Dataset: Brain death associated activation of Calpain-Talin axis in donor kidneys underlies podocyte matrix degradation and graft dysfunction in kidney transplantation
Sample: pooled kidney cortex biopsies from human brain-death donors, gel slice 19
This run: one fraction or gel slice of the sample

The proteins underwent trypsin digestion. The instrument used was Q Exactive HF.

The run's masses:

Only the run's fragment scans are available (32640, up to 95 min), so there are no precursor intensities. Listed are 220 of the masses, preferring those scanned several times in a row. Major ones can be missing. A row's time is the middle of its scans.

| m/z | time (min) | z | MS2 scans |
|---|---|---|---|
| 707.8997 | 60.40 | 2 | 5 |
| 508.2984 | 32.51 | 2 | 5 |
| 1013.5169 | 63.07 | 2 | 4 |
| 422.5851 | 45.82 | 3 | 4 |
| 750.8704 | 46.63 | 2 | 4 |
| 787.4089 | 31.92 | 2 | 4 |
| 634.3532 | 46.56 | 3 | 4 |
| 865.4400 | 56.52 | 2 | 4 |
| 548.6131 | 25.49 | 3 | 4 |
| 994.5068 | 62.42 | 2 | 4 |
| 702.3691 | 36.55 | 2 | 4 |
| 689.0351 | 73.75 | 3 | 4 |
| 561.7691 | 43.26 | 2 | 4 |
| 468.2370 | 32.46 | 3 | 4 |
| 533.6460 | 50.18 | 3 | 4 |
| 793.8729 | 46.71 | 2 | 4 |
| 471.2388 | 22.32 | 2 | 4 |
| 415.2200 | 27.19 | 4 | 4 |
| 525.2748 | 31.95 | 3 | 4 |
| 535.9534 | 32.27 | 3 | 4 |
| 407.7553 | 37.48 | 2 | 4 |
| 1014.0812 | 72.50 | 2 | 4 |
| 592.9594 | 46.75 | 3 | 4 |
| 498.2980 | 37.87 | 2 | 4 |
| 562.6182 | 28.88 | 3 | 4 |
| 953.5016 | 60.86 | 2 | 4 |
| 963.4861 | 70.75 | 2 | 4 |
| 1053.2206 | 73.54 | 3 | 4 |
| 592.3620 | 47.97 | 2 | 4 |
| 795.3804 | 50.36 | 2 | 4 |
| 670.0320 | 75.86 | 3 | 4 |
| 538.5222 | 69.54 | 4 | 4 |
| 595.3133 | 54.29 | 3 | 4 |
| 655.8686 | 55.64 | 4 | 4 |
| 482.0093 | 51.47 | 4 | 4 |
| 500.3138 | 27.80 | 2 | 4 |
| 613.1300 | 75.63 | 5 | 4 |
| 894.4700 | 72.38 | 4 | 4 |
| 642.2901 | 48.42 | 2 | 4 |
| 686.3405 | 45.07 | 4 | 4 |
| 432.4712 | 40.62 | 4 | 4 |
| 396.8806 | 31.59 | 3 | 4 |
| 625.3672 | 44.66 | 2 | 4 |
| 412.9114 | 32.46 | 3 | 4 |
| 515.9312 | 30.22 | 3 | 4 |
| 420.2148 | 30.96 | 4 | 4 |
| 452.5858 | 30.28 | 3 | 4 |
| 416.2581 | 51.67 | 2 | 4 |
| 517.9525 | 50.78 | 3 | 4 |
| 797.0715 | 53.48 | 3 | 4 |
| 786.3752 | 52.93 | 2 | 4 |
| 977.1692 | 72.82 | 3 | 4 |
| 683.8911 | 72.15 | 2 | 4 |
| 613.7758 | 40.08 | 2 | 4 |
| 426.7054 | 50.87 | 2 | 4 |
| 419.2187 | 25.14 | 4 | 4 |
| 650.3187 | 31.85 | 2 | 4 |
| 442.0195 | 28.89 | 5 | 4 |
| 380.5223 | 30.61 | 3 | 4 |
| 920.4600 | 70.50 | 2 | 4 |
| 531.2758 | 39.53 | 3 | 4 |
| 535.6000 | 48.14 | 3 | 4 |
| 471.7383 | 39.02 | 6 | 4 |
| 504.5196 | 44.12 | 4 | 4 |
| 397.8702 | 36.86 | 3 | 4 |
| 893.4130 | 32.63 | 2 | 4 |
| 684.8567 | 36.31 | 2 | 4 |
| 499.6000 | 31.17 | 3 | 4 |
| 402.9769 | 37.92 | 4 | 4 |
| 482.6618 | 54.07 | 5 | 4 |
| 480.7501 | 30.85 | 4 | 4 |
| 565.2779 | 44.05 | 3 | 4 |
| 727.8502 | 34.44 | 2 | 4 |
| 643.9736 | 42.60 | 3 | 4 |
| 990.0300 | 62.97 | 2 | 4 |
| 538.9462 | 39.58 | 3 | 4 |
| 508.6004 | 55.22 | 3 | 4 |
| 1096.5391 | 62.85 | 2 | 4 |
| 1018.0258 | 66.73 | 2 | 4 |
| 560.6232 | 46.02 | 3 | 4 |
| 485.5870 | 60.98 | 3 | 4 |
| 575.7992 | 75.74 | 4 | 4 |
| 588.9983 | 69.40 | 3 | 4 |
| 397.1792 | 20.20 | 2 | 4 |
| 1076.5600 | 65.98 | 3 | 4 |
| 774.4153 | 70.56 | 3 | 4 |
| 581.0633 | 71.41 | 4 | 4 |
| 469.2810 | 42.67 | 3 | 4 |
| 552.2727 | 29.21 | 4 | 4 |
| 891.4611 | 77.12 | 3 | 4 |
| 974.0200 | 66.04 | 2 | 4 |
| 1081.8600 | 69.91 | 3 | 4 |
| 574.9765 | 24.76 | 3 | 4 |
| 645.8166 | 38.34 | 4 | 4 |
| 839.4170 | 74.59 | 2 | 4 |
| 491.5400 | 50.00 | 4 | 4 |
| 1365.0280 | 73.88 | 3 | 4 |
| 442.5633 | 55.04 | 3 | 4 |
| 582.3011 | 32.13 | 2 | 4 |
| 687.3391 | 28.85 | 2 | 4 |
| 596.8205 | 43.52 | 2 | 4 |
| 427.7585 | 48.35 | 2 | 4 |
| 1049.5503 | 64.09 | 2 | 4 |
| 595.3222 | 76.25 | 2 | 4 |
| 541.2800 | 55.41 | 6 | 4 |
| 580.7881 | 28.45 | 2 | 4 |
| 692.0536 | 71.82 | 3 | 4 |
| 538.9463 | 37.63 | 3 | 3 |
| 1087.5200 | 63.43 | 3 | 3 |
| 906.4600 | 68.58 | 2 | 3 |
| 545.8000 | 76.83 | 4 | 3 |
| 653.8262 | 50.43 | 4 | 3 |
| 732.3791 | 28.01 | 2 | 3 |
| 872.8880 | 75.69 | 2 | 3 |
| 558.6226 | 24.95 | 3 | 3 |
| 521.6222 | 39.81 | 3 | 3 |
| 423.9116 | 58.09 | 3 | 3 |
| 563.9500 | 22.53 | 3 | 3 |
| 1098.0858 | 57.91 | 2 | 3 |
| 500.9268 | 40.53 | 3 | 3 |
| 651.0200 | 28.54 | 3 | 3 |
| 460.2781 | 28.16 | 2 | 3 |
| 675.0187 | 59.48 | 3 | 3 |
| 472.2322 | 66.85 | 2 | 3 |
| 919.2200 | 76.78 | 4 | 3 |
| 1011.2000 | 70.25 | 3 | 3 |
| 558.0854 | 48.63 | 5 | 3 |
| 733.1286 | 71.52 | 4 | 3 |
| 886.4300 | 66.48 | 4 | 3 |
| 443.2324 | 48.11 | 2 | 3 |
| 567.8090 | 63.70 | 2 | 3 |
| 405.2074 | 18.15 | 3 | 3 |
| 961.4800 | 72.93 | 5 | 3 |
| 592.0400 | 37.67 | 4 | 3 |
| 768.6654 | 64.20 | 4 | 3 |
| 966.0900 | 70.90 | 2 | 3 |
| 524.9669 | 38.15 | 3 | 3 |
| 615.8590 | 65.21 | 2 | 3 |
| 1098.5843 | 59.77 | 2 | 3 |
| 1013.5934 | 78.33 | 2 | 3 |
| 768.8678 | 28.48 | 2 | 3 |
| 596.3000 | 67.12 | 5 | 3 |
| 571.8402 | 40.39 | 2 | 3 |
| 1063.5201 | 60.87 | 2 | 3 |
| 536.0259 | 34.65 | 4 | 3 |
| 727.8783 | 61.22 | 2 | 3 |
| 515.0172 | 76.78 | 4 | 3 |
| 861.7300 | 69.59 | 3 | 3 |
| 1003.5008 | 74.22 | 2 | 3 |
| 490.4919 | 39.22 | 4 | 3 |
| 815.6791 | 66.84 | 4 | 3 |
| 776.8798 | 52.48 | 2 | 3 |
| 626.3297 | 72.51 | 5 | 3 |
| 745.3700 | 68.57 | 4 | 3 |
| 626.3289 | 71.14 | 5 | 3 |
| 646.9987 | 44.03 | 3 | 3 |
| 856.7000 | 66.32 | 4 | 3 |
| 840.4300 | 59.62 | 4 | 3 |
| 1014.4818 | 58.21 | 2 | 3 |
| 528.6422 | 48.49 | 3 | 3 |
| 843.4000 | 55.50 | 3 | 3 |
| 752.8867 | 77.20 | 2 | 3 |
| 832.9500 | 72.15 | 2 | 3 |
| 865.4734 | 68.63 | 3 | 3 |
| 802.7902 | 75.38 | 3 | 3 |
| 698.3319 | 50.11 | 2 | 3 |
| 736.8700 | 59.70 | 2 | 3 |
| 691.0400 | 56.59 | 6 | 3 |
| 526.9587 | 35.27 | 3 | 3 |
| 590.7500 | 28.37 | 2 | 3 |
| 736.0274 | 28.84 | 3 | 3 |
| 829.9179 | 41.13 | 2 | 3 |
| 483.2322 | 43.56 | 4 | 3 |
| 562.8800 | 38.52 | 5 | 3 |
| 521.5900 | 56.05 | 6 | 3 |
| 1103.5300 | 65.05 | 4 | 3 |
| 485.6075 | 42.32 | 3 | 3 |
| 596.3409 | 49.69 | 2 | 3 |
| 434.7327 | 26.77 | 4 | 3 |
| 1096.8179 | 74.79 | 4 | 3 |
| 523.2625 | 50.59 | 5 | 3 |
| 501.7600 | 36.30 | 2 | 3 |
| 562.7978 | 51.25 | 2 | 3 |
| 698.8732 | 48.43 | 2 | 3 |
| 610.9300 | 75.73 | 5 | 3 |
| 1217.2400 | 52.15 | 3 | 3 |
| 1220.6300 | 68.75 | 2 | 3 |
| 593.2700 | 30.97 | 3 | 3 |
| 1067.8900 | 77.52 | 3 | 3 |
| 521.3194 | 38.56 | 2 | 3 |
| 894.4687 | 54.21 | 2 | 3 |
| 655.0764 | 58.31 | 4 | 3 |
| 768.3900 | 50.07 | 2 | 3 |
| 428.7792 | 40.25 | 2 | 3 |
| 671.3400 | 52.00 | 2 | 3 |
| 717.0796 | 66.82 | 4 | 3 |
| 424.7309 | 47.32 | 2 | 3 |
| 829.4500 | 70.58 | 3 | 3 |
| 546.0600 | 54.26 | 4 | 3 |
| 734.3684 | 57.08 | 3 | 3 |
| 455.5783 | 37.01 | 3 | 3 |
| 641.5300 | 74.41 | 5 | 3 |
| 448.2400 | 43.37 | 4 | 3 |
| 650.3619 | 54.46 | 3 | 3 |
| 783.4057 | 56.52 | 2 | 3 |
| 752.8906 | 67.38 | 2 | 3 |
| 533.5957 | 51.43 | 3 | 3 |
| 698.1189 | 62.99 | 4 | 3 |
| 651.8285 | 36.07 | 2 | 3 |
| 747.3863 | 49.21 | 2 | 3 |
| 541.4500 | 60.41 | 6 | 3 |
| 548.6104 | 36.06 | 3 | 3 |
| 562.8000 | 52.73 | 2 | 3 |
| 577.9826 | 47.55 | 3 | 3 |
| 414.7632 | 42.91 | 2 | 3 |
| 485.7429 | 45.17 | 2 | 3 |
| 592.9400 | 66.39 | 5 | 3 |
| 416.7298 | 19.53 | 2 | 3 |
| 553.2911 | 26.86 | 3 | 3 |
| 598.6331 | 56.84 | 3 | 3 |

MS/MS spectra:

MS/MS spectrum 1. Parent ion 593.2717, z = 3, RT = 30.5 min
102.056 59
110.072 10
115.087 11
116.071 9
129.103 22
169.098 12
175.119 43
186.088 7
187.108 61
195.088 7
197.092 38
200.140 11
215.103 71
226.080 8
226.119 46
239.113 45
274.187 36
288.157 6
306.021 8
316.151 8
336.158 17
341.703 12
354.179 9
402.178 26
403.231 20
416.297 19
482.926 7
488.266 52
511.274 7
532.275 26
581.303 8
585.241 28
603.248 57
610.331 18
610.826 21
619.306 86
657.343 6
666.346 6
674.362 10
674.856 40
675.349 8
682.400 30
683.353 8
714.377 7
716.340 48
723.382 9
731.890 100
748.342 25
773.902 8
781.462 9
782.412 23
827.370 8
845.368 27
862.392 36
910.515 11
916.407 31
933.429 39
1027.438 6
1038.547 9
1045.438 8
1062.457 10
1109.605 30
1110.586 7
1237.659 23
Ion assignments:
y1 +R: 175.119
y2 +V: 274.187
y3 +E: 403.231
y4 +E: 532.275
y5 +S: 619.306
y6 +E: 748.342
y7 +N: 862.392
y8 +A: 933.429
y9 +E: 1062.457
b2 +TH: 239.113
b3 +Y: 402.178
b5 +SN: 603.248
b6 +I: 716.340
b7 +E: 845.368
b8 +A: 916.407
y9-NH3: 1045.438
b5-H2O: 585.241
b7-H2O: 827.370
int(AN): 186.088
E immonium: 102.056
H immonium: 110.072
Top candidate: THYSNIEANESEEVR
Chance of being right: 99%
Other possibilities: none

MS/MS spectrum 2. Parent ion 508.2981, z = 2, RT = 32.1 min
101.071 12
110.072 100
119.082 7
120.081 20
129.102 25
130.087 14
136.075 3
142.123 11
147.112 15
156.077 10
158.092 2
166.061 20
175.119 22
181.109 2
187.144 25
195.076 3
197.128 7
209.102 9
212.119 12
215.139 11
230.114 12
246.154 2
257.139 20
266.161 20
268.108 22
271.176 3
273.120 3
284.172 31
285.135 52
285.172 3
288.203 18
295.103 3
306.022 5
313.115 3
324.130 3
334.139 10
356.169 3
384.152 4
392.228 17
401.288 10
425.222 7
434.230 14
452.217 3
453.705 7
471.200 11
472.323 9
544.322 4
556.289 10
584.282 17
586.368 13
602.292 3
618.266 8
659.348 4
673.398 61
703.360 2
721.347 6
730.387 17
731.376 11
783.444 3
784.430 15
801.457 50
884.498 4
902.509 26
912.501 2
Ion assignments:
y1 +R: 175.119
y2 +L: 288.203
y3 +I: 401.288
y4 +A: 472.323
y5 +N: 586.368
y6 +S: 673.398
y7 +Q: 801.457
y8 +T: 902.509
b2 +IT: 215.139
y1-NH3: 158.092
y2-NH3: 271.176
y5-NH3^2+: 285.172
y7-H2O: 783.444
y7-NH3: 784.430
y7-H2O^2+: 392.228
y8-H2O: 884.498
b2-H2O: 197.128
a2: 187.144
int(SNA): 273.120
Q immonium: 101.071
Top candidate: ITQSNAILR
Chance of being right: 99%
Other possibilities: none
Probably co-isolated: FHADFIHK/2 at m/z 507.76, with y1 147.112, y2 284.172, b2 285.135, b3 356.169, b4 471.200, y4 544.322, b5 618.266, y5 659.348, y6 730.387

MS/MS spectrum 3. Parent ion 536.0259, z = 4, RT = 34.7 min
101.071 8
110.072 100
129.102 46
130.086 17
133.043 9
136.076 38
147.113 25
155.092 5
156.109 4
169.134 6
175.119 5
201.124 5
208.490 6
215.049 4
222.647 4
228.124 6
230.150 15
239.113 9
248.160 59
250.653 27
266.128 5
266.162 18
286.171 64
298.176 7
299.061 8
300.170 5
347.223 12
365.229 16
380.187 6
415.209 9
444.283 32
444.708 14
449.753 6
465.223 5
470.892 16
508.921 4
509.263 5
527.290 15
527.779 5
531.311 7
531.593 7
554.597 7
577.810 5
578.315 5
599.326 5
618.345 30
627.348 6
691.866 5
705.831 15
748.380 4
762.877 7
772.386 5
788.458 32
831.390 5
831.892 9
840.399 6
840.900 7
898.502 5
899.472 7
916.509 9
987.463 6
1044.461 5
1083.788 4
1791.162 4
Ion assignments:
y1 +K: 147.113
y2 +T: 248.160
y3 +V: 347.223
y4 +P: 444.283
y4^2+: 222.647
y5 +S: 531.311
y6 +S: 618.345
y8 +GL: 788.458
y9 +Q: 916.509
y10^2+ +H: 527.290
y11^2+ +T: 577.810
y12^2+ +V: 627.348
y13^2+ +E: 691.866
b2 +HK: 266.162
b3 +V: 365.229
b5 +YA: 599.326
b5^2+: 300.170
b6^2+ +C[+57.0215]: 380.187
b7^2+ +E: 444.708
b8 +V: 987.463
b12^2+: 705.831
b12^3+: 470.892
y1-H2O: 129.102
y1-NH3: 130.086
y2-H2O: 230.150
y9-H2O: 898.502
y9-NH3: 899.472
y9-H2O^2+: 449.753
y14-H2O^2+: 762.877
b15-H2O^2+: 840.399
b15-NH3^2+: 840.900
int(VT): 201.124
int(TH): 239.113
int(HQ): 266.128
int(PVT): 298.176
Q immonium: 101.071
H immonium: 110.072
C(cam) immonium: 133.043
Y immonium: 136.076
y11^2+ M+1: 578.315
Top candidate: HKVYAC[+57.0215]EVTHQGLSSPVTK
Chance of being right: 99%
Other possibilities: none

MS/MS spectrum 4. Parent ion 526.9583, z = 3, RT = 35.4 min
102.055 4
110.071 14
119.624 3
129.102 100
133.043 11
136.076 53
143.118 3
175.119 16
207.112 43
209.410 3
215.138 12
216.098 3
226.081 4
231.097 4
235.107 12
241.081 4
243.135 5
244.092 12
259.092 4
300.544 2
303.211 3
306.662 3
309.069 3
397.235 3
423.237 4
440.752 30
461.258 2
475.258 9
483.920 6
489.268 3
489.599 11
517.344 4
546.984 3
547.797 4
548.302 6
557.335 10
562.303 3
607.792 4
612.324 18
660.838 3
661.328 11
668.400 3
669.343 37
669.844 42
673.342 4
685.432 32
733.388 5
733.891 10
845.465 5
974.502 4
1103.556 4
Ion assignments:
y1 +R: 175.119
y6^2+: 397.235
y7^2+ +S: 440.752
y9^2+ +VD: 547.797
y10^2+ +E: 612.324
y11^2+ +N: 669.343
y12^2+ +K: 733.388
b4^2+: 243.135
y3-NH3: 461.258
y4-NH3: 562.303
y8-H2O^2+: 489.268
y11-NH3^2+: 660.838
E immonium: 102.055
y9^2+ M+1: 548.302
y11^2+ M+1: 669.844
Top candidate: IKNEVDSTLTFRR
Chance of being right: 99%
Other possibilities: none

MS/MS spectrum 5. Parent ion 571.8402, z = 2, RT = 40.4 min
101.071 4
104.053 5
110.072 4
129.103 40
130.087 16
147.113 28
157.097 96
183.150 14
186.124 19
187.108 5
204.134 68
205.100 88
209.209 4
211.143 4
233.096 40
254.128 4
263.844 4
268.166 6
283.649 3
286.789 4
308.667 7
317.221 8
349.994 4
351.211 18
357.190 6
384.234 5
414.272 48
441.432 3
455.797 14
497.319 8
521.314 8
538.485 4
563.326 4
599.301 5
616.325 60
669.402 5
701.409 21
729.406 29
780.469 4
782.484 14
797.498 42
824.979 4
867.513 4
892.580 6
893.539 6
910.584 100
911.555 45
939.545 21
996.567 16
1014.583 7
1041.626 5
Ion assignments:
y1 +K: 147.113
y2 +G: 204.134
y3 +L: 317.221
y4 +P: 414.272
y7 +NRI: 797.498
y8 +L: 910.584
y8^2+: 455.797
y9 +M: 1041.626
y9^2+: 521.314
b2 +TM: 233.096
b5 +LNR: 616.325
b5^2+: 308.667
b6 +I: 729.406
b8 +PL: 939.545
b9 +G: 996.567
y1-H2O: 129.103
y1-NH3: 130.087
y2-H2O: 186.124
y2-NH3: 187.108
y7-NH3: 780.469
b5-NH3: 599.301
a2: 205.100
a8: 911.555
parent-NH3^2+: 563.326
int(IP-CO): 183.150
int(IP): 211.143
int(PLG): 268.166
int(LNR): 384.234
int(LNRI): 497.319
M immonium: 104.053
Top candidate: TMLNRIPLGK
Chance of being right: 99%
Other possibilities: none

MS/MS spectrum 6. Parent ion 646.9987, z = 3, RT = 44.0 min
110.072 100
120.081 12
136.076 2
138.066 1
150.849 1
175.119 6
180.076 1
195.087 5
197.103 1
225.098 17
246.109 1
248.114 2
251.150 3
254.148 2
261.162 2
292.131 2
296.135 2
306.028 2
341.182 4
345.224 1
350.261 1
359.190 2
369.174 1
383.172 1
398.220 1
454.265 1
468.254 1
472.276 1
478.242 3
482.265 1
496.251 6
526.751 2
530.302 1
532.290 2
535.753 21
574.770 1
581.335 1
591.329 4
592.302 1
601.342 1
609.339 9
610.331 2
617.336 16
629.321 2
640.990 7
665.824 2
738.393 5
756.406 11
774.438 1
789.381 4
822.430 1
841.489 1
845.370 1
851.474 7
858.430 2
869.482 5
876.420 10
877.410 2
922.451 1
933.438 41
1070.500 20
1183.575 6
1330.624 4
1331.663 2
Ion assignments:
y1 +R: 175.119
y3 +GL: 345.224
y5 +GQ: 530.302
y6 +S: 617.336
y8 +GD: 789.381
y9 +S: 876.420
y10 +G: 933.438
y11 +H: 1070.500
y11^2+: 535.753
y12 +L: 1183.575
y12^2+: 592.302
y13 +F: 1330.624
y13^2+: 665.824
y16^2+ +SLI: 822.430
b2 +HS: 225.098
b3 +A: 296.135
b4 +S: 383.172
b5 +L: 496.251
b6 +I: 609.339
b7 +F: 756.406
b8 +L: 869.482
b10^2+ +HG: 532.290
y11-H2O^2+: 526.751
b5-H2O: 478.242
b6-H2O: 591.329
b7-H2O: 738.393
b8-H2O: 851.474
a2: 197.103
a5: 468.254
a8: 841.489
parent-H2O^3+: 640.990
int(HG): 195.087
int(SAS): 246.109
int(LH): 251.150
int(IF): 261.162
int(SASL): 359.190
int(FLH): 398.220
H immonium: 110.072
F immonium: 120.081
Top candidate: HSASLIFLHGSGDSGQGLR
Chance of being right: 99%
Other possibilities: none

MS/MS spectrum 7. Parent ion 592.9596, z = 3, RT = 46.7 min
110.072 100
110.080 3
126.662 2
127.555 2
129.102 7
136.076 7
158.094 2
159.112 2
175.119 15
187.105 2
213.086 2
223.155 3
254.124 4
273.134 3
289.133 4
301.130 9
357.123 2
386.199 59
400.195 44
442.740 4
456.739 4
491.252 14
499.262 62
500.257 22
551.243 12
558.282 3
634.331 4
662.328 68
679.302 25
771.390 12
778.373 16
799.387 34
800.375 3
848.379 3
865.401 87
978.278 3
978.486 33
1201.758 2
Ion assignments:
y1 +R: 175.119
y4 +NMM: 551.243
y5 +Q: 679.302
y6 +V: 778.373
y7 +S: 865.401
y8 +I: 978.486
y9^2+ +H: 558.282
b4: 499.262
b5 +Y: 662.328
b6 +H: 799.387
b6^2+: 400.195
b7^2+ +I: 456.739
b8^2+ +S: 500.257
y1-NH3: 158.094
y2-NH3: 289.133
y7-NH3: 848.379
b2-NH3: 254.124
b8-H2O^2+: 491.252
a5: 634.331
a6: 771.390
int(YH-CO): 273.134
int(YH): 301.130
H immonium: 110.072
Y immonium: 136.076
Top candidate: NRLDYHISVQNMMR
Chance of being right: 99%
Other possibilities: none

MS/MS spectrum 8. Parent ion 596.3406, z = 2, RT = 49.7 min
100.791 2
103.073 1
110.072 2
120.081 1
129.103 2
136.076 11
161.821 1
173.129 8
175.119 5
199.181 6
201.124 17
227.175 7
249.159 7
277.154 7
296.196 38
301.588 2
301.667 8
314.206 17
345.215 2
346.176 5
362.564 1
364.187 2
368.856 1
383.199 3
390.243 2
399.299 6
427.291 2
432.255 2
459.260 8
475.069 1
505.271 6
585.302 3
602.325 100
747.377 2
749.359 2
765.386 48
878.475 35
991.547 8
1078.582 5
Ion assignments:
y1 +R: 175.119
y5: 505.271
y6 +P: 602.325
y6^2+: 301.667
y7 +Y: 765.386
y7^2+: 383.199
y8 +L: 878.475
y9 +I: 991.547
y10 +S: 1078.582
b2 +LS: 201.124
b3 +I: 314.206
b4 +L: 427.291
y6-NH3: 585.302
y7-H2O: 747.377
b3-H2O: 296.196
a2: 173.129
a4: 399.299
int(IL-CO): 199.181
int(IL): 227.175
int(LY-CO): 249.159
int(LY): 277.154
Y immonium: 136.076
Top candidate: LSILYPATTGR
Chance of being right: 99%
Other possibilities: none

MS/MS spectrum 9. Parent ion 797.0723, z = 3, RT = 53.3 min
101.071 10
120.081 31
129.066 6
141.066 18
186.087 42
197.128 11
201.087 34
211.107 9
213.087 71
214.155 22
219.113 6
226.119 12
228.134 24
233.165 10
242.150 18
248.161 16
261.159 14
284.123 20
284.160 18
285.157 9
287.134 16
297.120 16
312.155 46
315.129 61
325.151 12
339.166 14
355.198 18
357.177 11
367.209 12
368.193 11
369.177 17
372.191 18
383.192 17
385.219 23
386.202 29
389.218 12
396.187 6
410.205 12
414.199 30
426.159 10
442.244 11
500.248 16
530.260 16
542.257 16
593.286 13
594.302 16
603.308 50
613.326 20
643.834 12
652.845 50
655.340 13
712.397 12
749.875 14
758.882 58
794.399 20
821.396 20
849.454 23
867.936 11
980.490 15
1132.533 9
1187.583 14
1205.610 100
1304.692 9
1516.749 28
Ion assignments:
y2 +TK: 248.161
y3 +H: 385.219
y4 +D: 500.248
y5 +I: 613.326
y6 +V: 712.397
y7 +H: 849.454
y8 +M: 980.490
y10 +PQ: 1205.610
y10^2+: 603.308
y11 +V: 1304.692
y11^2+: 652.845
y13 +PD: 1516.749
y13^2+: 758.882
y14^2+ +A: 794.399
y15^2+ +F: 867.936
b3 +GGA: 186.087
b4 +E: 315.129
b5 +V: 414.199
b6 +Q: 542.257
b7 +I: 655.340
y3-H2O: 367.209
y3-NH3: 368.193
y10-H2O: 1187.583
y10-H2O^2+: 594.302
y11-H2O^2+: 643.834
y13-H2O^2+: 749.875
b4-H2O: 297.120
b5-H2O: 396.187
a4: 287.134
a5: 386.202
int(GA): 129.066
int(VP): 197.128
int(AE): 201.087
int(PD): 213.087
int(QI-CO): 214.155
int(FA): 219.113
int(PQ): 226.119
int(VQ): 228.134
int(IF-CO): 233.165
int(QI): 242.150
int(IF): 261.159
int(APD): 284.123
int(PDV): 312.155
int(EVQ-H2O): 339.166
int(EVQ): 357.177
int(APDV): 383.192
int(QIF): 389.218
int(PQMHV): 593.286
Q immonium: 101.071
F immonium: 120.081
Top candidate: GGAEVQIFAPDVPQMHVIDHTK
Chance of being right: 99%
Other possibilities: none

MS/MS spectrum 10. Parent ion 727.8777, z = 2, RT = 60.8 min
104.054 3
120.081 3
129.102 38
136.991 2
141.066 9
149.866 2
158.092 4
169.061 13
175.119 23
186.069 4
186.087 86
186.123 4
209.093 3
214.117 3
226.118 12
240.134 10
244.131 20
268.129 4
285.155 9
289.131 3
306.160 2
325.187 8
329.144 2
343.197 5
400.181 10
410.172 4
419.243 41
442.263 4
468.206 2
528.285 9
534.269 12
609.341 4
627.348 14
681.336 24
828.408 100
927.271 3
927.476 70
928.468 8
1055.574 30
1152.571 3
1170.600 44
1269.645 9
Ion assignments:
y1 +R: 175.119
y2 +M: 306.160
y3 +L: 419.243
y4 +D: 534.269
y5 +F: 681.336
y6 +F: 828.408
y7 +V: 927.476
y8 +K: 1055.574
y9 +D: 1170.600
b2 +AN: 186.087
b3 +V: 285.155
b4 +D: 400.181
b5 +K: 528.285
b6 +V: 627.348
y2-NH3: 289.131
y9-H2O: 1152.571
b2-NH3: 169.061
b3-NH3: 268.129
b6-H2O: 609.341
a2: 158.092
int(NV-CO): 186.123
int(NV): 214.117
int(DK): 244.131
int(NVD): 329.144
int(VDK): 343.197
int(FFD): 410.172
int(VDKV): 442.263
M immonium: 104.054
F immonium: 120.081
Top candidate: ANVDKVFFDLMR
Chance of being right: 99%
Other possibilities: none

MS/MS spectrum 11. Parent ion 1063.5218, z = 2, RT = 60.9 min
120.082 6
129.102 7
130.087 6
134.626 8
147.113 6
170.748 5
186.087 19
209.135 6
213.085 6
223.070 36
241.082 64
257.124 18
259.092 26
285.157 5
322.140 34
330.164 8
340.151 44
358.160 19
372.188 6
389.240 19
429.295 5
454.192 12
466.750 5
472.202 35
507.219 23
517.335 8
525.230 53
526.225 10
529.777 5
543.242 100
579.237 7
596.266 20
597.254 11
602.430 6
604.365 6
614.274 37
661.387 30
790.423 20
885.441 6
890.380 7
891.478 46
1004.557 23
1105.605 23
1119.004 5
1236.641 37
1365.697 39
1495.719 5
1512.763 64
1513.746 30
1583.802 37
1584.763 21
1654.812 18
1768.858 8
Ion assignments:
y1 +K: 147.113
y3 +LE: 389.240
y4 +K: 517.335
y5 +S: 604.365
y6 +G: 661.387
y7 +E: 790.423
y8 +T: 891.478
y9 +L: 1004.557
y10 +T: 1105.605
y11 +M: 1236.641
y12 +E: 1365.697
y13 +F: 1512.763
y14 +A: 1583.802
y15 +A: 1654.812
y16 +N: 1768.858
b2 +[+42.0106]-ES: 259.092
b3 +V: 358.160
b4 +N: 472.202
b5 +A: 543.242
b6 +A: 614.274
b8 +FE: 890.380
y1-H2O: 129.102
y1-NH3: 130.087
y13-NH3: 1495.719
b2-H2O: 241.082
b3-H2O: 340.151
b4-H2O: 454.192
b5-H2O: 525.230
b6-H2O: 596.266
b6-NH3: 597.254
a3: 330.164
int(NA): 186.087
int(NAA): 257.124
int(VNA): 285.157
int(SVNA): 372.188
F immonium: 120.082
Top candidate: [+42.0106]-ESVNAAFEMTLTEGSKLEK
Chance of being right: 90%
Other possibilities: none

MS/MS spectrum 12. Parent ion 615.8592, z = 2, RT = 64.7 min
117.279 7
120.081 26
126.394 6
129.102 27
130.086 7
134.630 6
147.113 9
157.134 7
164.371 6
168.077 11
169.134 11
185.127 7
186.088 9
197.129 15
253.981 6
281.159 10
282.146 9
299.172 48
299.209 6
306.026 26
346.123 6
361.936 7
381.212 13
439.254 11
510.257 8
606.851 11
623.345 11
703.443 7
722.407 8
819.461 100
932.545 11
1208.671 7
Ion assignments:
y1 +K: 147.113
y3 +SF: 381.212
y4 +E: 510.257
y5 +L: 623.345
y6 +V: 722.407
y7 +P: 819.461
y8 +L: 932.545
b2 +QG: 186.088
b3 +L: 299.172
y1-H2O: 129.102
y1-NH3: 130.086
b2-H2O: 168.077
b3-H2O: 281.159
b3-NH3: 282.146
b7-H2O: 703.443
parent-H2O^2+: 606.851
int(PV-CO): 169.134
int(PV): 197.129
int(PVLE): 439.254
F immonium: 120.081
Top candidate: QGLLPVLESFK
Chance of being right: 99%
Other possibilities: none

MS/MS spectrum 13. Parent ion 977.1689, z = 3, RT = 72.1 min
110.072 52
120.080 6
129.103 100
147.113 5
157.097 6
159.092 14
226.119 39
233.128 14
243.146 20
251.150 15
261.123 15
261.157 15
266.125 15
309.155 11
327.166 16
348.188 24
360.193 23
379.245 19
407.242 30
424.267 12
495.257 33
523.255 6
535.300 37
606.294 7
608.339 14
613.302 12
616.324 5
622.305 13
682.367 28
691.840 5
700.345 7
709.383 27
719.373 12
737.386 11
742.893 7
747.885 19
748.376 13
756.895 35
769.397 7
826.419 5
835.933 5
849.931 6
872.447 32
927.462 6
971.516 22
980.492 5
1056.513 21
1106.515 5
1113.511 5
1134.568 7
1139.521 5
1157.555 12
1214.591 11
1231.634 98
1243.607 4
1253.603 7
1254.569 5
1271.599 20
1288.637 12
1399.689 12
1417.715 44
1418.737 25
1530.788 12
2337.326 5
Ion assignments:
y1 +K: 147.113
y2 +N: 261.157
y3 +S: 348.188
y4 +F: 495.257
y5 +L: 608.339
y6 +T: 709.383
y7 +Y: 872.447
y8 +V: 971.516
y9 +Y: 1134.568
y10 +P: 1231.634
y10^2+: 616.324
y11 +W: 1417.715
y12 +I: 1530.788
b2 +GV: 157.097
b4 +LH: 407.242
b5 +Q: 535.300
b6 +F: 682.367
b7 +S: 769.397
b8 +G: 826.419
b9 +T: 927.462
b10 +E: 1056.513
b11 +T: 1157.555
b12 +N: 1271.599
b13 +K: 1399.689
b13^2+: 700.345
b14^2+ +I: 756.895
b15^2+ +W: 849.931
y2-H2O: 243.146
y10-NH3: 1214.591
b12-H2O: 1253.603
b12-NH3: 1254.569
b13-NH3^2+: 691.840
b14-H2O^2+: 747.885
b14-NH3^2+: 748.376
a2: 129.103
a4: 379.245
a12: 1243.607
int(PY-CO): 233.128
int(LH): 251.150
int(PY): 261.123
int(HQ): 266.125
int(PYV): 360.193
int(PYVY): 523.255
int(PYVYTL): 737.386
H immonium: 110.072
F immonium: 120.080
W immonium: 159.092
Top candidate: GVLHQFSGTETNKIWPYVYTLFSNK
Chance of being right: 99%
Other possibilities: none

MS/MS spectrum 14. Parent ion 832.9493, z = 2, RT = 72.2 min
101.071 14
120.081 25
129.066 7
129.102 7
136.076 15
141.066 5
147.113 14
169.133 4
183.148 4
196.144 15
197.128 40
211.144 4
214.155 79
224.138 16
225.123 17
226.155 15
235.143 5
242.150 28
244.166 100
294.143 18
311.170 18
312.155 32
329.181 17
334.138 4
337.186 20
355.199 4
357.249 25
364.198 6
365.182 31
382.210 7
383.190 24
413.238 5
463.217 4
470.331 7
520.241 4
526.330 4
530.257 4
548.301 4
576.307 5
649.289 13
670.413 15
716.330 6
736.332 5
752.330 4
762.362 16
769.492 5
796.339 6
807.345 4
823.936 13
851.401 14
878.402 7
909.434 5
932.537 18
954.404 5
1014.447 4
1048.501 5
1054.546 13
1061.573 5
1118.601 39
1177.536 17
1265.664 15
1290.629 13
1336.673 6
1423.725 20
Ion assignments:
y1 +K: 147.113
y2 +P: 244.166
y3 +L: 357.249
y4 +I: 470.331
y6 +AE: 670.413
y7 +V: 769.492
y8 +Y: 932.537
y9 +E: 1061.573
y10 +G: 1118.601
y11 +F: 1265.664
y13 +SA: 1423.725
b2 +QL: 242.150
b3 +S: 329.181
y1-H2O: 129.102
y2-H2O: 226.155
b2-H2O: 224.138
b2-NH3: 225.123
b3-H2O: 311.170
b3-NH3: 312.155
b4-H2O: 382.210
b4-NH3: 383.190
b5-NH3: 530.257
b7-NH3: 716.330
b8-H2O: 878.402
b10-H2O: 1048.501
b11-H2O: 1177.536
b12-H2O: 1290.629
a1: 101.071
a2: 214.155
parent-H2O^2+: 823.936
int(LP-CO): 183.148
int(LP): 211.144
int(FGE): 334.138
int(VAEI): 413.238
int(EYVA): 463.217
F immonium: 120.081
Y immonium: 136.076
Top candidate: QLSAFGEYVAEILPK
Chance of being right: 99%
Other possibilities: none

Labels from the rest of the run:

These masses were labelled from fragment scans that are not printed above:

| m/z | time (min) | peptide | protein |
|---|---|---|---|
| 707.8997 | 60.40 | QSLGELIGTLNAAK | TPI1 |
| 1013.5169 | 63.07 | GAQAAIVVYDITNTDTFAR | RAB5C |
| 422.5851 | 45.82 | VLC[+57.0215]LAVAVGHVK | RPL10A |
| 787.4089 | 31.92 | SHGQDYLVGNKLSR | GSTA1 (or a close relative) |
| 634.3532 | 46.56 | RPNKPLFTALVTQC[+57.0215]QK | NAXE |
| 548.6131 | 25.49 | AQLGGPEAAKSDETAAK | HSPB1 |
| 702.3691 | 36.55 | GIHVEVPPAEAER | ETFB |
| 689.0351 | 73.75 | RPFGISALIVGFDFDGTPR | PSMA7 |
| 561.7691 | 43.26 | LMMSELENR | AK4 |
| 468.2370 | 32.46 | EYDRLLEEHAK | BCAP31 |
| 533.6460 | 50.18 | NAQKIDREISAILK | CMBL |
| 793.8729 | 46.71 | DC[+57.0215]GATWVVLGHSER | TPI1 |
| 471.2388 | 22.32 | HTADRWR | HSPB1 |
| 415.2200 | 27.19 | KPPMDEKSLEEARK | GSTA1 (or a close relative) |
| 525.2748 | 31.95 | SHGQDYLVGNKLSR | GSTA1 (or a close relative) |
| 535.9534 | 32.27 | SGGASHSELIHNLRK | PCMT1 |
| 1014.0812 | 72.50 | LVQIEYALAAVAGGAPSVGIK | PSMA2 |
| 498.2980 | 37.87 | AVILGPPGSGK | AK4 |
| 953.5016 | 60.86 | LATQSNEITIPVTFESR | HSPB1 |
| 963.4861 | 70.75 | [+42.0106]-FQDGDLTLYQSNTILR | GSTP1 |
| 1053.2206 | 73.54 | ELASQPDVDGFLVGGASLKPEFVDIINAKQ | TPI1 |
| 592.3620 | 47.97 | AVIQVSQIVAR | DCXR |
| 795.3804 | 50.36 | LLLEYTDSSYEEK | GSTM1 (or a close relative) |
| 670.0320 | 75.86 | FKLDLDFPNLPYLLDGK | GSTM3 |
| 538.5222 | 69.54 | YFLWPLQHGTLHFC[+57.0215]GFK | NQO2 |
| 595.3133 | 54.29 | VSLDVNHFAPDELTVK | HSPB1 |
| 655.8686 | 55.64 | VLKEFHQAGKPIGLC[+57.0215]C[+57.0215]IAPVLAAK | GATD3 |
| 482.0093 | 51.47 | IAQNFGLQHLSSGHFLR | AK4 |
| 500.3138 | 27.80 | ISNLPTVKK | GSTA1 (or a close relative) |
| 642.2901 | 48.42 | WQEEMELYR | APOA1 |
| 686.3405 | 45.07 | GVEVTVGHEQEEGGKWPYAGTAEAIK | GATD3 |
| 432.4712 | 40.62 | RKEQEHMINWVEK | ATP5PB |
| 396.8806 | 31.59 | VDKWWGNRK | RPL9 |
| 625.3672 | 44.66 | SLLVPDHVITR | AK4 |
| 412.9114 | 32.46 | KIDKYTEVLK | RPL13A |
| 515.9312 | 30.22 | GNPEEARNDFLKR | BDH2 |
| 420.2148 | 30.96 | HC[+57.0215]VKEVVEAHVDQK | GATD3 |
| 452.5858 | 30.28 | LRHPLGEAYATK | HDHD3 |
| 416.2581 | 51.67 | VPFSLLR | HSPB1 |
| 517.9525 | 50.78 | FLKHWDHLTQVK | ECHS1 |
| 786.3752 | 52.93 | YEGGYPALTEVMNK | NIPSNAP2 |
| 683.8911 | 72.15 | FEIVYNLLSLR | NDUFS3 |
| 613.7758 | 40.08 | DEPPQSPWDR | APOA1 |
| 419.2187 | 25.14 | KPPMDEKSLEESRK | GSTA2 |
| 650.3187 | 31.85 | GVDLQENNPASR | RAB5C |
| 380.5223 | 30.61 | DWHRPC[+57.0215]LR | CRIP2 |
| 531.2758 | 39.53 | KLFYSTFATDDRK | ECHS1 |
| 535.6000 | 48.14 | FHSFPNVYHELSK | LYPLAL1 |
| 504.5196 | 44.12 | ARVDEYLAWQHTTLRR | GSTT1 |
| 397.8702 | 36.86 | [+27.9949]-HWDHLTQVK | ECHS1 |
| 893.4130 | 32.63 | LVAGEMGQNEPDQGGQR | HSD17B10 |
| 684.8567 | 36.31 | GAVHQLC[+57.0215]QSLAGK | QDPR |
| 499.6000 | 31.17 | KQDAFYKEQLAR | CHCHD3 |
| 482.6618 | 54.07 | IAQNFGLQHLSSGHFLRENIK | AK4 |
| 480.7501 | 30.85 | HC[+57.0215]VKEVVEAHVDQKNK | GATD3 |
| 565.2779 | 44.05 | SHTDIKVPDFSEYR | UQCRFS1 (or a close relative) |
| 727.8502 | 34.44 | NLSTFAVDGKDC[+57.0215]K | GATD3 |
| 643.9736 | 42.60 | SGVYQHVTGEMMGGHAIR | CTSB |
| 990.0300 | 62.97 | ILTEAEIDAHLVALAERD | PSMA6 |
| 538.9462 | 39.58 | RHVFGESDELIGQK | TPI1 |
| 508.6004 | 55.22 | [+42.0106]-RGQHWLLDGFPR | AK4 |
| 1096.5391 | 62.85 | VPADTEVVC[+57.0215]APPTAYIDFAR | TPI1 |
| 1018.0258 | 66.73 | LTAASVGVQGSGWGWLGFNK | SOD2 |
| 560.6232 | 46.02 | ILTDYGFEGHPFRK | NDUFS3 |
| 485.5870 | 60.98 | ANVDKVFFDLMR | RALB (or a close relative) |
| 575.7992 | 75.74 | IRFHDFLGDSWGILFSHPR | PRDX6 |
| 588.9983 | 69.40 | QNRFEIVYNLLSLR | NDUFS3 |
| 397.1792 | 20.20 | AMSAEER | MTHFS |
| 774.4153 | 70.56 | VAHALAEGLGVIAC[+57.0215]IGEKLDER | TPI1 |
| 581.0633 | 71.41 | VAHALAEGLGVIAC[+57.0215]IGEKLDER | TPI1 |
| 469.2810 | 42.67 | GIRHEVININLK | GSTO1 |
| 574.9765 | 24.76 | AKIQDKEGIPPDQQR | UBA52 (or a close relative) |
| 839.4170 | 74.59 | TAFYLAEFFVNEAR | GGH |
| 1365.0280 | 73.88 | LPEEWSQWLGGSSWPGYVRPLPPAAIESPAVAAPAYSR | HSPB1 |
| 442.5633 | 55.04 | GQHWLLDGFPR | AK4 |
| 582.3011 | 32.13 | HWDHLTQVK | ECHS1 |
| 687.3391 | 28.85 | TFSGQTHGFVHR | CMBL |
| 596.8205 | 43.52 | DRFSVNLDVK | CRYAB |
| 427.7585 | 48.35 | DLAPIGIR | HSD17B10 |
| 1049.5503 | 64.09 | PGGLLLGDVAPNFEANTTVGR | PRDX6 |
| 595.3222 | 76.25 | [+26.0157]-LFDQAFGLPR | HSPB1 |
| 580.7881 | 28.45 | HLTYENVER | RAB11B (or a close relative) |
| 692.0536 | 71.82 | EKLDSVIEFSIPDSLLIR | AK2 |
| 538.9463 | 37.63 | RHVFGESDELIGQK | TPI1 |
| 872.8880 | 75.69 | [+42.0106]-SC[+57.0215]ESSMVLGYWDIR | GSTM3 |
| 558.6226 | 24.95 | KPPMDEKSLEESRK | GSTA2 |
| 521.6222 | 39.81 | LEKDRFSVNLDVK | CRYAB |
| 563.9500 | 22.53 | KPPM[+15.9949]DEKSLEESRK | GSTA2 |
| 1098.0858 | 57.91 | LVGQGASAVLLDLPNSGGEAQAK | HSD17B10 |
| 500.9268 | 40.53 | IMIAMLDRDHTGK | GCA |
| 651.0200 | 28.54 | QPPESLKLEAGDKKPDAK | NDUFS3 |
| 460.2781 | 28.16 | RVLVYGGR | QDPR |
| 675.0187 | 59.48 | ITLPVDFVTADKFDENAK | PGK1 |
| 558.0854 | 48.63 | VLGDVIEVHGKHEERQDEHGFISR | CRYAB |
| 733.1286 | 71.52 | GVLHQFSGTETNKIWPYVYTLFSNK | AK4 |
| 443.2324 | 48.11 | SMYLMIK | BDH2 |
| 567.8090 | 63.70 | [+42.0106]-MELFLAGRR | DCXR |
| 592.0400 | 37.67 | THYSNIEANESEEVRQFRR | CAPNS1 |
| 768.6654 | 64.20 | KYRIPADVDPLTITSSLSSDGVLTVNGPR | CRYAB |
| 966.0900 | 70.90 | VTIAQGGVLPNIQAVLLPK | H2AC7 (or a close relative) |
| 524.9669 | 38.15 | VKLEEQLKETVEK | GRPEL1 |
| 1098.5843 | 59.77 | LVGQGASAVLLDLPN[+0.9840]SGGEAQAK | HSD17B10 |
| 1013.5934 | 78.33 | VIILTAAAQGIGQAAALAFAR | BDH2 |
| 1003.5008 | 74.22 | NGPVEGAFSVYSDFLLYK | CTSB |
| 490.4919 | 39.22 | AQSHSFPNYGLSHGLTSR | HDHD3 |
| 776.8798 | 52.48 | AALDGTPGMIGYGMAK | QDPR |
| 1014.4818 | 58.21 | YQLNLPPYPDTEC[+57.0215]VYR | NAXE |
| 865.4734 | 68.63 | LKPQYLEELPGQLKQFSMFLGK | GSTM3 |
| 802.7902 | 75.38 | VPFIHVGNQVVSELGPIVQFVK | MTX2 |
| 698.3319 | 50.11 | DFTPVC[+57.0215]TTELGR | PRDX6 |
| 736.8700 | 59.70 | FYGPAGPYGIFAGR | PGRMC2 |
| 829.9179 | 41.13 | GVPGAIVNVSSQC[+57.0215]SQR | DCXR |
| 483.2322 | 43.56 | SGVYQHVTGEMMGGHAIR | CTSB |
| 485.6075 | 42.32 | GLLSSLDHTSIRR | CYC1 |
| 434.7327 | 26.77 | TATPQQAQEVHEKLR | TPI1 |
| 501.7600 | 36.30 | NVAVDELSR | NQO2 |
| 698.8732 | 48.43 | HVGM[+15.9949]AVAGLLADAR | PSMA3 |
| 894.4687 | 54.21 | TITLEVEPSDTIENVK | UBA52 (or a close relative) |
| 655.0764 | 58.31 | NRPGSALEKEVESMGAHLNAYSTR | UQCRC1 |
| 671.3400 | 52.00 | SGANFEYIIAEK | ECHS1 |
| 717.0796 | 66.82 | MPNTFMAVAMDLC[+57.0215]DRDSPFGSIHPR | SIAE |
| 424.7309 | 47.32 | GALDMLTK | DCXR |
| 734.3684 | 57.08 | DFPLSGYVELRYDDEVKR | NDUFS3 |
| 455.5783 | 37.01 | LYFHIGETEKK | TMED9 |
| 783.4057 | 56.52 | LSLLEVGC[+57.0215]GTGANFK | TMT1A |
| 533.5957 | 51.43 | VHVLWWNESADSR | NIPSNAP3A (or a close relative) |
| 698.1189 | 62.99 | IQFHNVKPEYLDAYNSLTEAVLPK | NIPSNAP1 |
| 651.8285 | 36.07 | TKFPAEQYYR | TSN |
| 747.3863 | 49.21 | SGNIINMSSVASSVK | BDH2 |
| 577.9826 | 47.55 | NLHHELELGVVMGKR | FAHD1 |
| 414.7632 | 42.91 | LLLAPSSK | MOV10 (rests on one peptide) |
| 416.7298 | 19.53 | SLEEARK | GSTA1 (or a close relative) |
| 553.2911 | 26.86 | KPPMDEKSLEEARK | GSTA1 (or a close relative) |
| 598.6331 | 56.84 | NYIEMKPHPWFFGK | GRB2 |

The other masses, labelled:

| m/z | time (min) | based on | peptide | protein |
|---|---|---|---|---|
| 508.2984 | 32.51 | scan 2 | ITQSNAILR | GSTM3 (or a close relative) |
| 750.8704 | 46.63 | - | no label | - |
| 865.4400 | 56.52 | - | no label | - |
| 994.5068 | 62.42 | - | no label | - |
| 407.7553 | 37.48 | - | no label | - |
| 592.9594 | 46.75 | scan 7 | NRLDYHISVQNMMR | ATP5PB |
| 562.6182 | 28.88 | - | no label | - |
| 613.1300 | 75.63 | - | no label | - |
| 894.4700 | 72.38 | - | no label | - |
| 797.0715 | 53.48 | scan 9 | GGAEVQIFAPDVPQMHVIDHTK | GATD3 |
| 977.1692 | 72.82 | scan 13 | GVLHQFSGTETNKIWPYVYTLFSNK | AK4 |
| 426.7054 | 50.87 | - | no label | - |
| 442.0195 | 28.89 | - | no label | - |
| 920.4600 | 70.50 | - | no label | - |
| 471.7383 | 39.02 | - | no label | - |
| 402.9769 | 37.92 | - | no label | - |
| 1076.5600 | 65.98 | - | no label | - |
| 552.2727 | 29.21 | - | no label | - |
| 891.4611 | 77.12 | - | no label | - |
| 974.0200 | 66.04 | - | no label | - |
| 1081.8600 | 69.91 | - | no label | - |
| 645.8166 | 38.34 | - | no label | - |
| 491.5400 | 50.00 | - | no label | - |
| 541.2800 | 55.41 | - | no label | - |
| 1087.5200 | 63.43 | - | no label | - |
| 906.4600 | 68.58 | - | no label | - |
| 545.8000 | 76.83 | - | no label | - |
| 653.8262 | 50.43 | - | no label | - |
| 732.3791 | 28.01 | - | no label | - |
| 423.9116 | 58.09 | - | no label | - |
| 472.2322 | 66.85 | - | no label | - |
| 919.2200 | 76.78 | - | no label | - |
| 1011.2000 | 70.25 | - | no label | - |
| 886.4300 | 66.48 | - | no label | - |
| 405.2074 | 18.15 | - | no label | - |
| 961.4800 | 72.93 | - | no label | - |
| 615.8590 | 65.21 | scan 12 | QGLLPVLESFK | APOA1 |
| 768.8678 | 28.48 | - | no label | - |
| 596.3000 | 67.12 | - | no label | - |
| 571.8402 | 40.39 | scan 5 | TMLNRIPLGK | DCXR |
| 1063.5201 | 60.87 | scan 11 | [+42.0106]-ESVNAAFEMTLTEGSKLEK | ECHS1 |
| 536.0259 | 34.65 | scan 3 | HKVYAC[+57.0215]EVTHQGLSSPVTK | Immunoglobulin kappa light chain (P0DOX7) (or a close relative) |
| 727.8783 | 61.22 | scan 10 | ANVDKVFFDLMR | RALB (or a close relative) |
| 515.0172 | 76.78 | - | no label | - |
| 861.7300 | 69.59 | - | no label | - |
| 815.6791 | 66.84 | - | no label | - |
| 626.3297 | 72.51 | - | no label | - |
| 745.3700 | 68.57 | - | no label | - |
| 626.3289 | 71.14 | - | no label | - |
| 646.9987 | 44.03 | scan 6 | HSASLIFLHGSGDSGQGLR | LYPLAL1 |
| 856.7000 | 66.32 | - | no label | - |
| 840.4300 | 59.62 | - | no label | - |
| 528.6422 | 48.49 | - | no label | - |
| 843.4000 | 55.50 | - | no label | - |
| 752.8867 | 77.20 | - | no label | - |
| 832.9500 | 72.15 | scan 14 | QLSAFGEYVAEILPK | NDUFS3 |
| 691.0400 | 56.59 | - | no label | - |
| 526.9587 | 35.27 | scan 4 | IKNEVDSTLTFRR | SDHB |
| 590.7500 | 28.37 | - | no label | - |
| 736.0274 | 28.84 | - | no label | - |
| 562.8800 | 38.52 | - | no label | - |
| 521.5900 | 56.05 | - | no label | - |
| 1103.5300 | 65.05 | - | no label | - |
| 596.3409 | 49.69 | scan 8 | LSILYPATTGR | PRDX6 |
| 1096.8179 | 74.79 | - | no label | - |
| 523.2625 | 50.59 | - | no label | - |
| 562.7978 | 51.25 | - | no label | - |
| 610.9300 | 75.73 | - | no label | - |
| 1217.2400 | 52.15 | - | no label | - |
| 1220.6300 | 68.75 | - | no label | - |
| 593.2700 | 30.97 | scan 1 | THYSNIEANESEEVR | CAPNS1 |
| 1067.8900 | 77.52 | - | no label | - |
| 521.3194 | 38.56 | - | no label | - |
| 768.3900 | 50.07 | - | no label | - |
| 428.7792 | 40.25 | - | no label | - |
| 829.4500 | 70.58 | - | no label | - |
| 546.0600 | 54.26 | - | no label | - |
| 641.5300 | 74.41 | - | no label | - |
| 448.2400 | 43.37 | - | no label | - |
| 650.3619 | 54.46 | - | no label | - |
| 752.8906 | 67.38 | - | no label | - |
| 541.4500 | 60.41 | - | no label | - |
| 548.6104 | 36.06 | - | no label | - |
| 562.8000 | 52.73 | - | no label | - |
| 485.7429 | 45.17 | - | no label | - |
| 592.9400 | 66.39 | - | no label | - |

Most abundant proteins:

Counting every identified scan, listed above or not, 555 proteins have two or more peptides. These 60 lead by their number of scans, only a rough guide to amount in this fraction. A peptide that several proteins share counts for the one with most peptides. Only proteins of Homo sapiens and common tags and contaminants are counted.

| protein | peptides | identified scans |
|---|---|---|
| Triosephosphate isomerase (TPI1, P60174) | 36 | 272 |
| Glutathione S-transferase A1 (GSTA1, P08263) | 33 | 228 |
| Enoyl-CoA hydratase, mitochondrial (ECHS1, P30084) | 32 | 147 |
| Heat shock protein beta-1 (HSPB1, P04792) | 24 | 147 |
| Adenylate kinase 4, mitochondrial (AK4, P27144) | 24 | 141 |
| Peroxiredoxin-6 (PRDX6, P30041) | 30 | 129 |
| Glutamine amidotransferase-like class 1 domain-containing protein 3, mitochondrial (GATD3, P0DPI2) | 28 | 91 |
| 3-hydroxyacyl-CoA dehydrogenase type-2 (HSD17B10, Q99714) | 23 | 90 |
| L-xylulose reductase (DCXR, Q7Z4W1) | 25 | 79 |
| Carboxymethylenebutenolidase homolog (CMBL, Q96DG6) | 29 | 78 |
| Glutathione S-transferase Mu 3 (GSTM3, P21266) | 26 | 77 |
| Alpha-crystallin B chain (CRYAB, P02511) | 23 | 67 |
| Apolipoprotein A-I (APOA1, P02647) | 34 | 66 |
| NADH dehydrogenase [ubiquinone] iron-sulfur protein 3, mitochondrial (NDUFS3, O75489) | 26 | 65 |
| Adenylate kinase 2, mitochondrial (AK2, P54819) | 30 | 64 |
| Oxaloacetate tautomerase FAHD1, mitochondrial (FAHD1, Q6P587) | 21 | 64 |
| B-cell receptor-associated protein 31 (BCAP31, P51572) | 26 | 61 |
| Dehydrogenase/reductase SDR family member 6 (BDH2, Q9BUT1) | 21 | 58 |
| Glutathione S-transferase theta-1 (GSTT1, P30711) | 21 | 56 |
| MICOS complex subunit MIC19 (CHCHD3, Q9NX63) | 30 | 52 |
| GTP:AMP phosphotransferase AK3, mitochondrial (AK3, Q9UIJ7) | 27 | 52 |
| Dihydropteridine reductase (QDPR, P09417) | 17 | 49 |
| Cytochrome b-c1 complex subunit Rieske, mitochondrial (UQCRFS1, P47985) | 20 | 47 |
| Ribosyldihydronicotinamide dehydrogenase [quinone] (NQO2, P16083) | 17 | 47 |
| Ras-related protein Rab-5C (RAB5C, P51148) | 16 | 47 |
| Glutathione S-transferase kappa 1 (GSTK1, Q9Y2Q3) | 20 | 45 |
| Proteasome subunit alpha type-6 (PSMA6, P60900) | 20 | 40 |
| Immunoglobulin kappa light chain (P0DOX7) | 13 | 40 |
| Ubiquitin carboxyl-terminal hydrolase isozyme L1 (UCHL1, P09936) | 18 | 37 |
| Pro-cathepsin H (CTSH, P09668) | 16 | 36 |
| Phosphatidylethanolamine-binding protein 1 (PEBP1, P30086) | 9 | 36 |
| Cathepsin B (CTSB, P07858) | 12 | 34 |
| Pyridoxine-5'-phosphate oxidase (PNPO, Q9NVS9) | 17 | 33 |
| Large ribosomal subunit protein uL1 (RPL10A, P62906) | 19 | 32 |
| Glutathione S-transferase Mu 1 (GSTM1, P09488) | 18 | 32 |
| Protein NipSnap homolog 2 (NIPSNAP2, O75323) | 18 | 31 |
| Protein NipSnap homolog 3A (NIPSNAP3A, Q9UFN0) | 15 | 31 |
| Succinate dehydrogenase [ubiquinone] iron-sulfur subunit, mitochondrial (SDHB, P21912) | 20 | 30 |
| Phosphoglycerate mutase 1 (PGAM1, P18669) | 16 | 30 |
| Haloacid dehalogenase-like hydrolase domain-containing protein 3 (HDHD3, Q9BSH5) | 14 | 30 |
| Proteasome subunit alpha type-2 (PSMA2, P25787) | 13 | 30 |
| ATP synthase F(1) complex subunit alpha, mitochondrial (ATP5F1A, P25705) | 22 | 29 |
| Large ribosomal subunit protein uL13 (RPL13A, P40429) | 18 | 28 |
| Calpain small subunit 1 (CAPNS1, P04632) | 17 | 28 |
| ATP synthase peripheral stalk subunit b, mitochondrial (ATP5PB, P24539) | 16 | 28 |
| Ras-related protein Rab-21 (RAB21, Q9UL25) | 14 | 28 |
| Actin, cytoplasmic 2 (ACTG1, P63261) | 19 | 27 |
| Cytochrome c1, heme protein, mitochondrial (CYC1, P08574) | 15 | 27 |
| NAD(P)H-hydrate epimerase (NAXE, Q8NCW5) | 14 | 27 |
| Proteasome subunit alpha type-3 (PSMA3, P25788) | 16 | 26 |
| Mitochondrial peptide methionine sulfoxide reductase (MSRA, Q9UJ68) | 15 | 26 |
| Ras-related protein Ral-B (RALB, P11234) | 17 | 25 |
| Metaxin-2 (MTX2, O75431) | 16 | 25 |
| Small ribosomal subunit protein eS8 (RPS8, P62241) | 15 | 25 |
| Glutathione S-transferase A2 (GSTA2, P09210) | 5 | 25 |
| Protein NipSnap homolog 1 (NIPSNAP1, Q9BPW8) | 16 | 24 |
| Glutathione S-transferase omega-1 (GSTO1, P78417) | 15 | 24 |
| Ras-related protein R-Ras (RRAS, P10301) | 14 | 24 |
| Ubiquitin-ribosomal protein eL40 fusion protein (UBA52, P62987) (or a close relative) | 7 | 24 |
| RNA transcription, translation and transport factor protein (RTRAF, Q9Y224) | 17 | 23 |